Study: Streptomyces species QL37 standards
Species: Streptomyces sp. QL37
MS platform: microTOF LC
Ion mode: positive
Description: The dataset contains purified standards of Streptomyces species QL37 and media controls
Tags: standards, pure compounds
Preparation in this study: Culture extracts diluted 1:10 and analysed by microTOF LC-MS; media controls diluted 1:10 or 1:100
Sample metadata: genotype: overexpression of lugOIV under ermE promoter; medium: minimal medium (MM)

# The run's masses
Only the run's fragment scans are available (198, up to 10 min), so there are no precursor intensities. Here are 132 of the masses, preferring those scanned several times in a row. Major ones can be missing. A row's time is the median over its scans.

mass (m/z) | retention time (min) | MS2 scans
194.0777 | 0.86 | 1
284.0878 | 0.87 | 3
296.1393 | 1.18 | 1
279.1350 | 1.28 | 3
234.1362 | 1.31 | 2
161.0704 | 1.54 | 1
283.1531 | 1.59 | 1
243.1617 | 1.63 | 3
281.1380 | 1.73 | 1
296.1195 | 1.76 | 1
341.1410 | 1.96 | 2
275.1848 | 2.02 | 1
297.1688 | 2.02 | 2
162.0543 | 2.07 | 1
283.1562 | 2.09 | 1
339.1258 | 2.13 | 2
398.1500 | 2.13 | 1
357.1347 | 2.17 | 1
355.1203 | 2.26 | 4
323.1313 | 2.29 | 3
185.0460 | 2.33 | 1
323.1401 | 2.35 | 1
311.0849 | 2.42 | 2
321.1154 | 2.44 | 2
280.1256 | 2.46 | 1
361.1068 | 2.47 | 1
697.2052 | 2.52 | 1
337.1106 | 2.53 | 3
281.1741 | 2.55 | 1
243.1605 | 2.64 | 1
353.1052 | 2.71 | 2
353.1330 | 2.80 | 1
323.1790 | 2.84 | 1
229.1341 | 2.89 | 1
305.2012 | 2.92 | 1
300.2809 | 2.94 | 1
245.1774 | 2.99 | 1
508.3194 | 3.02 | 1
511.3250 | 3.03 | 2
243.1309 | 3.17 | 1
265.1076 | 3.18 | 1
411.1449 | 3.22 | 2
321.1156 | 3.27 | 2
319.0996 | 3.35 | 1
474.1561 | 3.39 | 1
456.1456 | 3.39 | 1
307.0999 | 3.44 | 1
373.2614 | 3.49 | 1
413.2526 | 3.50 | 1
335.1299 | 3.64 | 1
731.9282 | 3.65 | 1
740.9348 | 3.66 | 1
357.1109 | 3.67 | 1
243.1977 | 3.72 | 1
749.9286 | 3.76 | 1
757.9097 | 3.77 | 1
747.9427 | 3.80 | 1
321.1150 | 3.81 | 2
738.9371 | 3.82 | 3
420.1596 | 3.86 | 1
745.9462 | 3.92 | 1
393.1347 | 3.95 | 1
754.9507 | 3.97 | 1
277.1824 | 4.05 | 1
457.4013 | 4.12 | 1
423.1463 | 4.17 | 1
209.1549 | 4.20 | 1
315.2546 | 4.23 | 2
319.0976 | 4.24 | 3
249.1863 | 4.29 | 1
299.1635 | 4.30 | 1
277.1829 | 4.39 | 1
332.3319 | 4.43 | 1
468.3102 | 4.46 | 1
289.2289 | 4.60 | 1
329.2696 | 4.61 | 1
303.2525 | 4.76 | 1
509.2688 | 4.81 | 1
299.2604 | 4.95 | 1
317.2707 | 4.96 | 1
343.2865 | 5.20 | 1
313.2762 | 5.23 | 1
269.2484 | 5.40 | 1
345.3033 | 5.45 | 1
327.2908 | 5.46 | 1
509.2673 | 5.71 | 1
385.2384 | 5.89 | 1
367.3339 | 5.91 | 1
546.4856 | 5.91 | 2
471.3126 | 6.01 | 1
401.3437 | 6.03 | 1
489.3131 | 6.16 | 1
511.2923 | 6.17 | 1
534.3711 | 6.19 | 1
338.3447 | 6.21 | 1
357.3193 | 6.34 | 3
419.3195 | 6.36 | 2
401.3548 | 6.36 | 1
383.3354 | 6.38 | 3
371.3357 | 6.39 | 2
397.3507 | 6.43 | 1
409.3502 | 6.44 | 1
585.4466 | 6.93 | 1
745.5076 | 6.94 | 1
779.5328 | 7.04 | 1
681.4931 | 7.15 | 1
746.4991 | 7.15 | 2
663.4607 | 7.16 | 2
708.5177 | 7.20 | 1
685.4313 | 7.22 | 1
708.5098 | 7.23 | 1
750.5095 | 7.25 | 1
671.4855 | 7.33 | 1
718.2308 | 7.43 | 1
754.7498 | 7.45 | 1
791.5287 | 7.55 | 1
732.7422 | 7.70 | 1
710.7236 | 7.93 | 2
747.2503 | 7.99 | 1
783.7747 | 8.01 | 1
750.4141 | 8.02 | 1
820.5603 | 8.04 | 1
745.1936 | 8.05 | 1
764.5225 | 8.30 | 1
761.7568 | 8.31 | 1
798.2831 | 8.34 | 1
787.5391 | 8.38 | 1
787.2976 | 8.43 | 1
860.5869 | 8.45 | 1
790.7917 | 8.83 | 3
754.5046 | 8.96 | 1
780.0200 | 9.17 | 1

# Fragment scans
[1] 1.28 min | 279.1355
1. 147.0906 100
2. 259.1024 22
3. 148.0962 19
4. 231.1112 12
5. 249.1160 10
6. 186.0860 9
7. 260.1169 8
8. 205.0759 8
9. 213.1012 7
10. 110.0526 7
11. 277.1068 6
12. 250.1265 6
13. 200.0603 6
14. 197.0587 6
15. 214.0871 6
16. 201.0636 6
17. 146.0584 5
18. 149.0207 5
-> Likely formula C14H18N2O4 ([M+H]+, ion C14H19N2O4+).
Candidates for C14H18N2O4 [M+H]+, with the chance of each: alpha-ribazole, Cc1cc2ncn(C3OC(CO)C(O)C3O)c2cc1C, p=0.46 | none of these, p=0.54
Assigned peaks: 146.0584 = C9H8NO+ (C5H11NO3 lost) | 147.0906 = C9H11N2+ (C5H8O4 lost) | 197.0587 = C13H9O2+ | 201.0636 = C11H9N2O2+ | 213.1012 = C13H13N2O+ | 214.0871 = C13H12NO2+ | 231.1112 = C13H15N2O2+ (CH4O2 lost)

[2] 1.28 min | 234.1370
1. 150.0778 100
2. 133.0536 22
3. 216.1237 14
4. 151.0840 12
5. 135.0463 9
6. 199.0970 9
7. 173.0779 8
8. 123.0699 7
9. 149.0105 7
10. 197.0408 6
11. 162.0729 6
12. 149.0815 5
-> Likely formula C11H15N5O ([M+H]+, ion C11H16N5O+). Class: Imidazopyrimidines.
Assigned peaks: 149.0815 = C7H9N4+ (C4H7NO lost) | 150.0778 = C6H8N5+ (C5H8O lost) | 199.0970 = C11H11N4+ (H2O + NH3 lost) | 216.1237 = C11H14N5+ (H2O lost)

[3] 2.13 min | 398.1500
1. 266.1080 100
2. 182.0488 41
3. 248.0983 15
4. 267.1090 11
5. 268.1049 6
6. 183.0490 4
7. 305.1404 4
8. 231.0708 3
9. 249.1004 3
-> [M+H]+ of C16H23N5O5S; best candidate, uncertain: 2-Methylthioribosyl-trans-zeatin, CSc1nc(NCC=C(C)CO)c2ncn(C3OC(CO)C(O)C3O)c2n1.
Candidates for C16H23N5O5S [M+H]+, with the chance of each: 2-Methylthioribosyl-trans-zeatin, CSc1nc(NCC=C(C)CO)c2ncn(C3OC(CO)C(O)C3O)c2n1, p=0.70 | none of these, p=0.30
Assigned peaks: 266.1080 = C11H16N5OS+ (C5H8O4 lost)

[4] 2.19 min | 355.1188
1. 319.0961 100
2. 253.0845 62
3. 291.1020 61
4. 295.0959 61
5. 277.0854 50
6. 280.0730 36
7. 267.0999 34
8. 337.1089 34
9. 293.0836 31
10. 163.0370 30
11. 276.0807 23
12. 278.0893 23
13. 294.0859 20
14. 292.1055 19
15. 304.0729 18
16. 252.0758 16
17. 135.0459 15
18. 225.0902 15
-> Likely formula C20H18O6 ([M+H]+, ion C20H19O6+).
Assigned peaks: 135.0459 = C8H7O2+ | 163.0370 = C9H7O3+ (C11H12O3 lost) | 225.0902 = C15H13O2+ (C5H6O4 lost) | 253.0845 = C16H13O3+ (C4H6O3 lost) | 267.0999 = C17H15O3+ (C3H4O3 lost) | 277.0854 = C18H13O3+ (C2H6O3 lost) | 291.1020 = C19H15O3+ (CH2O2 + H2O lost) | 293.0836 = C18H13O4+ (C2H6O2 lost) | 295.0959 = C18H15O4+ (C2H4O2 lost) | 319.0961 = C20H15O4+ (2 H2O lost) | 337.1089 = C20H17O5+ (H2O lost)

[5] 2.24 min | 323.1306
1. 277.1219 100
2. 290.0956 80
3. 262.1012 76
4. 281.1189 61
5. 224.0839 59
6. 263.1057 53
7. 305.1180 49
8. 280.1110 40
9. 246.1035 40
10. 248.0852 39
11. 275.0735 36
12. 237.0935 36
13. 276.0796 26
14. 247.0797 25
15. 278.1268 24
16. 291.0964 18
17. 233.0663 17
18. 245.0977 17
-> Likely formula C20H18O4 ([M+H]+, ion C20H19O4+).
Assigned peaks: 237.0935 = C16H13O2+ (C4H6O2 lost) | 245.0977 = C18H13O+ (C2H6O3 lost) | 263.1057 = C18H15O2+ (C2H4O2 lost) | 277.1219 = C19H17O2+ (CH2O2 lost) | 281.1189 = C18H17O3+ (C2H2O lost) | 305.1180 = C20H17O3+ (H2O lost)

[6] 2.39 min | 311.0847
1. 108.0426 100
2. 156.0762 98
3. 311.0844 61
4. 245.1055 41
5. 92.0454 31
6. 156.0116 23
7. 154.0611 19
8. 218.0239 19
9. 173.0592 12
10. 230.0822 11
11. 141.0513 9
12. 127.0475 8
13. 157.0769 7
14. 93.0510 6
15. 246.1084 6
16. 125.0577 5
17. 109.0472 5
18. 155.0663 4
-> [M+H]+ of C12H14N4O4S, probably Sulfadimethoxine, COc1cc(NS(=O)(=O)c2ccc(N)cc2)nc(OC)n1.
Candidates for C12H14N4O4S [M+H]+, with the chance of each: Sulfadimethoxine, COc1cc(NS(=O)(=O)c2ccc(N)cc2)nc(OC)n1, p=0.77 | sulphamoprine, COc1cc(OC)nc(NS(=O)(=O)c2ccc(N)cc2)n1, p=0.09 | Sulfadoxine, COc1ncnc(NS(=O)(=O)c2ccc(N)cc2)c1OC, p=0.05 | none of these, p=0.09
Assigned peaks: 154.0611 = C6H8N3O2+ from *Nc1cc(OC)nc(OC)n1 | 156.0116 = C6H6NO2S+ from *S(=O)(=O)c1ccc(N)cc1 | 156.0762 = C6H10N3O2+ from *Nc1cc(OC)nc(OC)n1 | 218.0239 = C6H8N3O4S+ from *S(=O)(=O)Nc1cc(OC)nc(OC)n1 | 245.1055 = C12H13N4O2+ (H2O2S lost) | 311.0844 = C12H15N4O4S+ (precursor)

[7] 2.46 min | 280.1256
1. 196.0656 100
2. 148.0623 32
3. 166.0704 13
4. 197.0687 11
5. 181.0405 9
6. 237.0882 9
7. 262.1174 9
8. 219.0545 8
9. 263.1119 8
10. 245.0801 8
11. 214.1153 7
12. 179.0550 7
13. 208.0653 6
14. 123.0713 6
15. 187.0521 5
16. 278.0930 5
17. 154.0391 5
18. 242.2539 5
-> Likely formula C12H17N5OS ([M+H]+, ion C12H18N5OS+). Class: Imidazopyrimidines. A better scan would help confirm this.
Assigned peaks: 148.0623 = C6H6N5+ (C6H12OS lost) | 196.0656 = C7H10N5S+ (C5H8O lost) | 208.0653 = C8H10N5S+ (C4H8O lost)

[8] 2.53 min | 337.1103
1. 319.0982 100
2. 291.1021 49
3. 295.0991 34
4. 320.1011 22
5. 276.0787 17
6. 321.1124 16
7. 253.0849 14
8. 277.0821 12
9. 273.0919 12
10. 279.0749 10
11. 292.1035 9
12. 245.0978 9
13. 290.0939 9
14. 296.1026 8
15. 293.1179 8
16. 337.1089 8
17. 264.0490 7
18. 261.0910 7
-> Level 3: C20H16O5 | [M+H]+ | 3-hydroxy-8-methoxy-3-methyl-2,4-dihydrobenzo[a]anthracene-1,7,12-trione or isomer | COc1cccc2c1C(=O)c1ccc3c(c1C2=O)C(=O)CC(C)(O)C3.
Assigned peaks: 245.0978 = C18H13O+ (C2H4O4 lost) | 253.0849 = C16H13O3+ (C4H4O2 lost) | 261.0910 = C18H13O2+ (C2H4O3 lost) | 273.0919 = C19H13O2+ (CH2O2 + H2O lost) | 291.1021 = C19H15O3+ (CH2O2 lost) | 293.1179 = C19H17O3+ (CO2 lost) | 295.0991 = C18H15O4+ (C2H2O lost) | 319.0982 = C20H15O4+ (H2O lost) | 337.1089 = C20H17O5+ (precursor)

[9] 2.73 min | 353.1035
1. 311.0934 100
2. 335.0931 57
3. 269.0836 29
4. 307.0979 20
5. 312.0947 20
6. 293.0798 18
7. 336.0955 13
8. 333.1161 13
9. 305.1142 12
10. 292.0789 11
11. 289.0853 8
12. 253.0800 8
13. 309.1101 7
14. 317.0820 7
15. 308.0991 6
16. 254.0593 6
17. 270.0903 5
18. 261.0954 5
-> [M+H]+ of C20H16O6. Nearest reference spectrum 3,6-dihydroxy-8-methoxy-3-methyl-2,4-dihydrobenzo[a]anthracene-1,7,12-trione, c12c(c(O)cc3c1C(=O)CC(C)(O)C3)C(=O)c1c(OC)cccc1C2=O; the fit is partial, so an isomer is as likely.
Assigned peaks: 269.0836 = C16H13O4+ (C4H4O2 lost) | 289.0853 = C19H13O3+ (CH2O2 + H2O lost) | 293.0798 = C18H13O4+ (C2H4O2 lost) | 307.0979 = C19H15O4+ (CH2O2 lost) | 311.0934 = C18H15O5+ (C2H2O lost) | 317.0820 = C20H13O4+ (2 H2O lost) | 335.0931 = C20H15O5+ (H2O lost)

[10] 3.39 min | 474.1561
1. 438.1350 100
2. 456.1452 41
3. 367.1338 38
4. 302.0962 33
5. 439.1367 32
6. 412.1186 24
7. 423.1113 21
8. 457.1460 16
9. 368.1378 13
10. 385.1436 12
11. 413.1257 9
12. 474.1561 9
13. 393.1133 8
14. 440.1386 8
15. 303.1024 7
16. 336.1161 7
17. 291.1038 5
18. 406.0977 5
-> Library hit: Lugdunomycin; C27H23NO7; [M+H]+; COc1cccc2c1C(O)C13CC(O)CC1(C(=O)NC3=O)C21Oc2cc(C)cc3ccc(O)c1c23.
Assigned peaks: 367.1338 = C25H19O3+ (C2H5NO4 lost) | 385.1436 = C25H21O4+ (C2H3NO3 lost) | 393.1133 = C26H17O4+ | 412.1186 = C25H18NO5+ (C2H6O2 lost) | 438.1350 = C27H20NO5+ (2 H2O lost) | 456.1452 = C27H22NO6+ (H2O lost) | 474.1561 = C27H24NO7+ (precursor)

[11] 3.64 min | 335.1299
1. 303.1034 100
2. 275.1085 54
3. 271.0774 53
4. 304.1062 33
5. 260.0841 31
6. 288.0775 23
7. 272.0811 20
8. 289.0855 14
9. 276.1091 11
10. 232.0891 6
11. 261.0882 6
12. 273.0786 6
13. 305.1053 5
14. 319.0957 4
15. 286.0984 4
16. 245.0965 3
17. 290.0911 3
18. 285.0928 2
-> Likely formula C21H18O4 ([M+H]+, ion C21H19O4+).
Assigned peaks: 271.0774 = C19H11O2+ | 275.1085 = C19H15O2+ (C2H4O2 lost) | 289.0855 = C19H13O3+ (C2H6O lost) | 303.1034 = C20H15O3+ (CH4O lost) | 319.0957 = C20H15O4+ (CH4 lost)

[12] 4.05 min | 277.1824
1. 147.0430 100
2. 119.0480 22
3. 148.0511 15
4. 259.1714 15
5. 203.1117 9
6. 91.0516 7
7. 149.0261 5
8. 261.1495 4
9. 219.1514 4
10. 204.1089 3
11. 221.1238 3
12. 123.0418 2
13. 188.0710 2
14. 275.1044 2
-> Likely formula C17H24O3 ([M+H]+, ion C17H25O3+).
Candidates for C17H24O3 [M+H]+, with the chance of each: 3,5-Di-tert-butyl-4-hydroxycinnamic acid, (E)-, CC(C)(C)c1cc(C=CC(=O)O)cc(C(C)(C)C)c1O, p=0.48 | butyl 3-(4-butoxyphenyl)prop-2-enoate, CCCCOC(=O)C=Cc1ccc(OCCCC)cc1, p=0.06 | none of these, p=0.46
Assigned peaks: 119.0480 = C8H7O+ (C9H18O2 lost) | 147.0430 = C9H7O2+ (C8H18O lost) | 259.1714 = C17H23O2+ (H2O lost) | 261.1495 = C16H21O3+ (CH4 lost)

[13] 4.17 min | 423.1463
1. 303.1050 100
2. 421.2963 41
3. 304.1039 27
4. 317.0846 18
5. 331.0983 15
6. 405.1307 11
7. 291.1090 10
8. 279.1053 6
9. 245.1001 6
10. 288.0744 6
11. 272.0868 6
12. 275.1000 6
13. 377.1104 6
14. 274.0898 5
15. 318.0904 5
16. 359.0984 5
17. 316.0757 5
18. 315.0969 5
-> Likely formula C24H22O7 ([M+H]+, ion C24H23O7+). A better scan would help confirm this.
Assigned peaks: 303.1050 = C20H15O3+ (C4H8O4 lost) | 331.0983 = C21H15O4+ (C3H8O3 lost) | 405.1307 = C24H21O6+ (H2O lost)

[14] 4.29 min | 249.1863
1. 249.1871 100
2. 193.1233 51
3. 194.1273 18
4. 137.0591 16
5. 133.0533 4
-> [M+H]+ of C16H24O2, probably 3',5'-Bis(tert-butyl)-4'-hydroxyacetophenone, CC(=O)c1cc(C(C)(C)C)c(O)c(C(C)(C)C)c1.
Candidates for C16H24O2 [M+H]+, with the chance of each: 3',5'-Bis(tert-butyl)-4'-hydroxyacetophenone, CC(=O)c1cc(C(C)(C)C)c(O)c(C(C)(C)C)c1, p=0.86 | 1-(3,5-dibutyl-4-hydroxyphenyl)ethanone, CCCCc1cc(C(C)=O)cc(CCCC)c1O, p=0.04 | none of these, p=0.10
Assigned peaks: 137.0591 = C8H9O2+ (C8H16 lost) | 193.1233 = C12H17O2+ from *c1cc(C(C)=O)cc(C(C)(C)C)c1O | 249.1871 = C16H25O2+ (precursor)

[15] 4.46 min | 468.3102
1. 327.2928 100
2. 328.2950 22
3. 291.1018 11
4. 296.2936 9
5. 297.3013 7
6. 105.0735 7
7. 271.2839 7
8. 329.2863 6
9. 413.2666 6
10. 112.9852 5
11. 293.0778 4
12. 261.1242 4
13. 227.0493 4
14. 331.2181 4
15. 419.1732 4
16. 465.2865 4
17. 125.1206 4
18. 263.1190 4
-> lysophosphatidylethanolamine; LPE 17:0; C22H46NO7P; [M+H]+. The spectrum gives chain length, not branching or attachment site.
Assigned peaks: 112.9852 = C4HO4+ | 296.2936 = C19H38NO+ (C3H9O6P lost) | 327.2928 = C20H39O3+ (C2H8NO4P lost) | 413.2666 = C19H42O7P+ (C3H5N lost)

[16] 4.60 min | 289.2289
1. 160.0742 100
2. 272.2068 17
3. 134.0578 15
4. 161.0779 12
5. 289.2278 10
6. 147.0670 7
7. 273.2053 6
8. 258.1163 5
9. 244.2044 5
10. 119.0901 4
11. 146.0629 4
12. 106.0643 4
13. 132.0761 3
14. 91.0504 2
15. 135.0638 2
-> Likely formula C18H28N2O ([M+H]+, ion C18H29N2O+).
Assigned peaks: 160.0742 = C10H10NO+ (C8H19N lost) | 244.2044 = C17H26N+ (CH3NO lost) | 289.2278 = C18H29N2O+ (precursor)

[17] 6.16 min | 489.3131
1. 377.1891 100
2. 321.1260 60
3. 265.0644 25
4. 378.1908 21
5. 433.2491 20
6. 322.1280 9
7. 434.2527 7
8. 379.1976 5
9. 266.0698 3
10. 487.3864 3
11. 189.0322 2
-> Likely formula C29H45O4P ([M+H]+, ion C29H46O4P+).
Assigned peaks: 321.1260 = C17H22O4P+ (C12H24 lost) | 377.1891 = C21H30O4P+ (C8H16 lost) | 433.2491 = C25H38O4P+ (C4H8 lost)

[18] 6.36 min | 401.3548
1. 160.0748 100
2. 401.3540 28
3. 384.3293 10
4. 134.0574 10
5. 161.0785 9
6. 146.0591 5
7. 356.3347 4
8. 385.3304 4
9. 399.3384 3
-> [M+H]+ of C26H44N2O; a weak lead is 3-[2-(hexadecylamino)ethyl]-1H-indol-5-ol, CCCCCCCCCCCCCCCCNCCc1c[nH]c2ccc(O)cc12 or something close to it.
Assigned peaks: 146.0591 = C9H8NO+ | 160.0748 = C10H10NO+ | 384.3293 = C26H42NO+ (NH3 lost) | 401.3540 = C26H45N2O+ (precursor)

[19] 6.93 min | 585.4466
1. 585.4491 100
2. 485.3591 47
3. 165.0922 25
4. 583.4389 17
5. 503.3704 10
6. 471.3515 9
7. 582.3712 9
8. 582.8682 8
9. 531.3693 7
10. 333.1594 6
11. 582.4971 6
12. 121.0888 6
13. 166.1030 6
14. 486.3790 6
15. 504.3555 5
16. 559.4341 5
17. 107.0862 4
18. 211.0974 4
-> Likely formula C35H62O5 ([M+Na]+, ion C35H62NaO5+). Another ion of the same compound would help confirm this.
Assigned peaks: 107.0862 = C8H11+ | 165.0922 = C10H13O2+ | 211.0974 = C11H15O4+ | 485.3591 = C29H50NaO4+ (C6H12O lost) | 585.4491 = C35H62NaO5+ (precursor)

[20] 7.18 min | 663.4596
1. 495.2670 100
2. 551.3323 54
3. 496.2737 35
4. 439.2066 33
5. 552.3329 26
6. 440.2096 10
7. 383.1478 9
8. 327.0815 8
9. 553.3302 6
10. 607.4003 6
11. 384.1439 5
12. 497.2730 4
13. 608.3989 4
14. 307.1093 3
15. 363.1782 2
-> Tris(2,4-di-tert-butylphenyl)phosphate, C42H63O4P, [M+H]+, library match (level 2). SMILES CC(C)(C)c1ccc(OP(=O)(Oc2ccc(C(C)(C)C)cc2C(C)(C)C)Oc2ccc(C(C)(C)C)cc2C(C)(C)C)c(C(C)(C)C)c1 Stereochemistry is not determined.
Assigned peaks: 439.2066 = C26H32O4P+ | 495.2670 = C30H40O4P+ (C12H24 lost) | 551.3323 = C34H48O4P+ (C8H16 lost)

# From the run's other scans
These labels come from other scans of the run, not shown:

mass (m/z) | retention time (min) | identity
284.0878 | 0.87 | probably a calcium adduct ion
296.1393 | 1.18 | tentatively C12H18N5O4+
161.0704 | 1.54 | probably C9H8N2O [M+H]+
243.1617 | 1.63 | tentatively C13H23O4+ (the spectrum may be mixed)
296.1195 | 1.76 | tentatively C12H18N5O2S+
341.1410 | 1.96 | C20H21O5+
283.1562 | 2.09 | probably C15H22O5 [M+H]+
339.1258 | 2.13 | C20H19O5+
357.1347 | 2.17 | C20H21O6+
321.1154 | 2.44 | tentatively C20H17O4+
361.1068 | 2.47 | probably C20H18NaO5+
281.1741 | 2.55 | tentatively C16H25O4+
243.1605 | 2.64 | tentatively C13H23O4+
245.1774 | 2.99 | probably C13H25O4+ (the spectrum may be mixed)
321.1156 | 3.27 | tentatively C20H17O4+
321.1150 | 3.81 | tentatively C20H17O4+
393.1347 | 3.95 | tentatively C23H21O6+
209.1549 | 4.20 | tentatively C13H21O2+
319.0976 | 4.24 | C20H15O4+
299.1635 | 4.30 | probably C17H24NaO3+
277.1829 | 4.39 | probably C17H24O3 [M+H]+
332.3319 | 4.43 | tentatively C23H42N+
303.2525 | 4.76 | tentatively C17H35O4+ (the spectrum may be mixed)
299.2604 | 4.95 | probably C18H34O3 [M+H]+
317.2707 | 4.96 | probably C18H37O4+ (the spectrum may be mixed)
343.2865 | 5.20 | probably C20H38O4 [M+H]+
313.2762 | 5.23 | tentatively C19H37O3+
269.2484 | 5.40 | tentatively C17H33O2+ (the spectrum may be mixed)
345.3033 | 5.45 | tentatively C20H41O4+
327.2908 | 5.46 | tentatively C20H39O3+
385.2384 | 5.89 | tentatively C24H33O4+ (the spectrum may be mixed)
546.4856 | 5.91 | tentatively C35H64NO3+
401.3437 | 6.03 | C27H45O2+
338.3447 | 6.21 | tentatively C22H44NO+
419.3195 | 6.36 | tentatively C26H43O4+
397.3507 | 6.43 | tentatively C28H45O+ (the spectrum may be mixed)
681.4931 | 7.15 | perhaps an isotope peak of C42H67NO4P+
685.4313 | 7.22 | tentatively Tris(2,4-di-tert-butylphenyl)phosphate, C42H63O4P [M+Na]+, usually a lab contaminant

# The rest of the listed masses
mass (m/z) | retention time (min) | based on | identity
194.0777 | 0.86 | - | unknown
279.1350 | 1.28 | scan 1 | probably C14H18N2O4 [M+H]+
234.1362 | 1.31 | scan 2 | probably C11H15N5O [M+H]+
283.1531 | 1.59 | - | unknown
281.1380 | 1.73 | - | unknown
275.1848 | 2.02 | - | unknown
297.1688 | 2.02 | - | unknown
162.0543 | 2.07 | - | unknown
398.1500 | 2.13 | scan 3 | tentatively 2-Methylthioribosyl-trans-zeatin, C16H23N5O5S [M+H]+
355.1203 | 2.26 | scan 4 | probably C20H18O6 [M+H]+
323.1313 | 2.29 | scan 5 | probably C20H18O4 [M+H]+
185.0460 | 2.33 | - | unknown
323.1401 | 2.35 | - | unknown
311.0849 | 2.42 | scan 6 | likely Sulfadimethoxine, C12H14N4O4S [M+H]+, often an added standard
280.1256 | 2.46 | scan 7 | probably C12H17N5OS [M+H]+
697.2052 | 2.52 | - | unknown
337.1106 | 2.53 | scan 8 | tentatively 3-hydroxy-8-methoxy-3-methyl-2,4-dihydrobenzo[a]anthracene-1,7,12-trione or an isomer, C20H16O5 [M+H]+
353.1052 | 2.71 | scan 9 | tentatively 3,6-dihydroxy-8-methoxy-3-methyl-2,4-dihydrobenzo[a]anthracene-1,7,12-trione or an isomer, C20H16O6 [M+H]+
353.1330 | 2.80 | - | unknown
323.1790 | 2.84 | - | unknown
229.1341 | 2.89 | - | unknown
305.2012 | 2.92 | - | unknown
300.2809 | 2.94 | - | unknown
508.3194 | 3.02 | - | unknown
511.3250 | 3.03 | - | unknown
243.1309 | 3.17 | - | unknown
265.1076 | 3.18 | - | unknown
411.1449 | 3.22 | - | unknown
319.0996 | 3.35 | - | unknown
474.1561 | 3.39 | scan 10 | putatively Lugdunomycin, C27H23NO7 [M+H]+
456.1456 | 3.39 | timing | probably [M+H-H2O]+ of the molecule that gives 474.1561 (putatively Lugdunomycin)
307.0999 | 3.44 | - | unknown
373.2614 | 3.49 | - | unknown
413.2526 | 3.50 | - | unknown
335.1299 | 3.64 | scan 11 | probably C21H18O4 [M+H]+
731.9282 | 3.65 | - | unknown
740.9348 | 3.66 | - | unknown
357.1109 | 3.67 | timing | probably [M+Na]+ of the molecule that gives 335.1299 (C21H18O4)
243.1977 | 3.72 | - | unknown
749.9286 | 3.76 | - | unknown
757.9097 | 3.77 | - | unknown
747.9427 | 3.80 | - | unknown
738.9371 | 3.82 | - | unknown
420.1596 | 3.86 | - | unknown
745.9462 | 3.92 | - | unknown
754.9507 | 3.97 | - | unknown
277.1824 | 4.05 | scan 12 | probably C17H24O3 [M+H]+
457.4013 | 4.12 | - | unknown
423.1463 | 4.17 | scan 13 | probably C24H22O7 [M+H]+
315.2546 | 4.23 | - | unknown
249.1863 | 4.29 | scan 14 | likely 3',5'-Bis(tert-butyl)-4'-hydroxyacetophenone, C16H24O2 [M+H]+, usually a lab contaminant
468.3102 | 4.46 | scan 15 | LPE 17:0, C22H46NO7P [M+H]+
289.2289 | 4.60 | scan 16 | probably C18H28N2O [M+H]+
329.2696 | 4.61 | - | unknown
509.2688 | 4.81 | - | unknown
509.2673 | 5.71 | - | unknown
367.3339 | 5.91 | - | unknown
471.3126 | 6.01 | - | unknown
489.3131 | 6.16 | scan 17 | probably C29H45O4P [M+H]+
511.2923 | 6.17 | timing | probably [M+Na]+ of the molecule that gives 489.3131 (C29H45O4P)
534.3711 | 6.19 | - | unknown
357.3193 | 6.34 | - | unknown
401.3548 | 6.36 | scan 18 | tentatively 3-[2-(hexadecylamino)ethyl]-1H-indol-5-ol or an isomer, C26H44N2O [M+H]+
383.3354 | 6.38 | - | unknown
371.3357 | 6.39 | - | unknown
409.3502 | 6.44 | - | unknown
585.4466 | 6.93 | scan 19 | probably C35H62O5 [M+Na]+
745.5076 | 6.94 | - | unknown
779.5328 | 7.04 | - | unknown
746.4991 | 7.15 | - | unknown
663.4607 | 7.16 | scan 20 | putatively Tris(2,4-di-tert-butylphenyl)phosphate, C42H63O4P [M+H]+, usually a lab contaminant
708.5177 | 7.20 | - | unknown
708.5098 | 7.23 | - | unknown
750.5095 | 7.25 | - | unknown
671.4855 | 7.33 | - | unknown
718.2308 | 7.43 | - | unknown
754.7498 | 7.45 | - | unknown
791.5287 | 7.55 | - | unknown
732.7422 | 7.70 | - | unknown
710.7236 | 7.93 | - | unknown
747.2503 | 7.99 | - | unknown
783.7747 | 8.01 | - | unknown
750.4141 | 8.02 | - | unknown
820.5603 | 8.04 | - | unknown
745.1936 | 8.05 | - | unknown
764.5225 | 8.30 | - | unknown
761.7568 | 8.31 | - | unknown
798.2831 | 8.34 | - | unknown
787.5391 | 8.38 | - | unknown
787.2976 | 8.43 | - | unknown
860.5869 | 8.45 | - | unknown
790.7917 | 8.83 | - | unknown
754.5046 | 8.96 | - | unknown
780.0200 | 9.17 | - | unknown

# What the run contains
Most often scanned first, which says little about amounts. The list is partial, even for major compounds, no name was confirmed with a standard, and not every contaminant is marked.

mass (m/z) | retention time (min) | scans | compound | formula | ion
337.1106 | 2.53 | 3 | tentatively 3-hydroxy-8-methoxy-3-methyl-2,4-dihydrobenzo[a]anthracene-1,7,12-trione or an isomer | C20H16O5 | [M+H]+
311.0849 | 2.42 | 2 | likely Sulfadimethoxine, often an added standard | C12H14N4O4S | [M+H]+
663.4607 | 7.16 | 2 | putatively Tris(2,4-di-tert-butylphenyl)phosphate, usually a lab contaminant | C42H63O4P | [M+H]+
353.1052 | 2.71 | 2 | tentatively 3,6-dihydroxy-8-methoxy-3-methyl-2,4-dihydrobenzo[a]anthracene-1,7,12-trione or an isomer | C20H16O6 | [M+H]+
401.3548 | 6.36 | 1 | tentatively 3-[2-(hexadecylamino)ethyl]-1H-indol-5-ol or an isomer | C26H44N2O | [M+H]+
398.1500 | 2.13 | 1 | tentatively 2-Methylthioribosyl-trans-zeatin | C16H23N5O5S | [M+H]+
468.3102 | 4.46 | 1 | LPE 17:0 | C22H46NO7P | [M+H]+
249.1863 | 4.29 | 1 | likely 3',5'-Bis(tert-butyl)-4'-hydroxyacetophenone, usually a lab contaminant | C16H24O2 | [M+H]+
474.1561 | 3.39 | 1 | putatively Lugdunomycin | C27H23NO7 | [M+H]+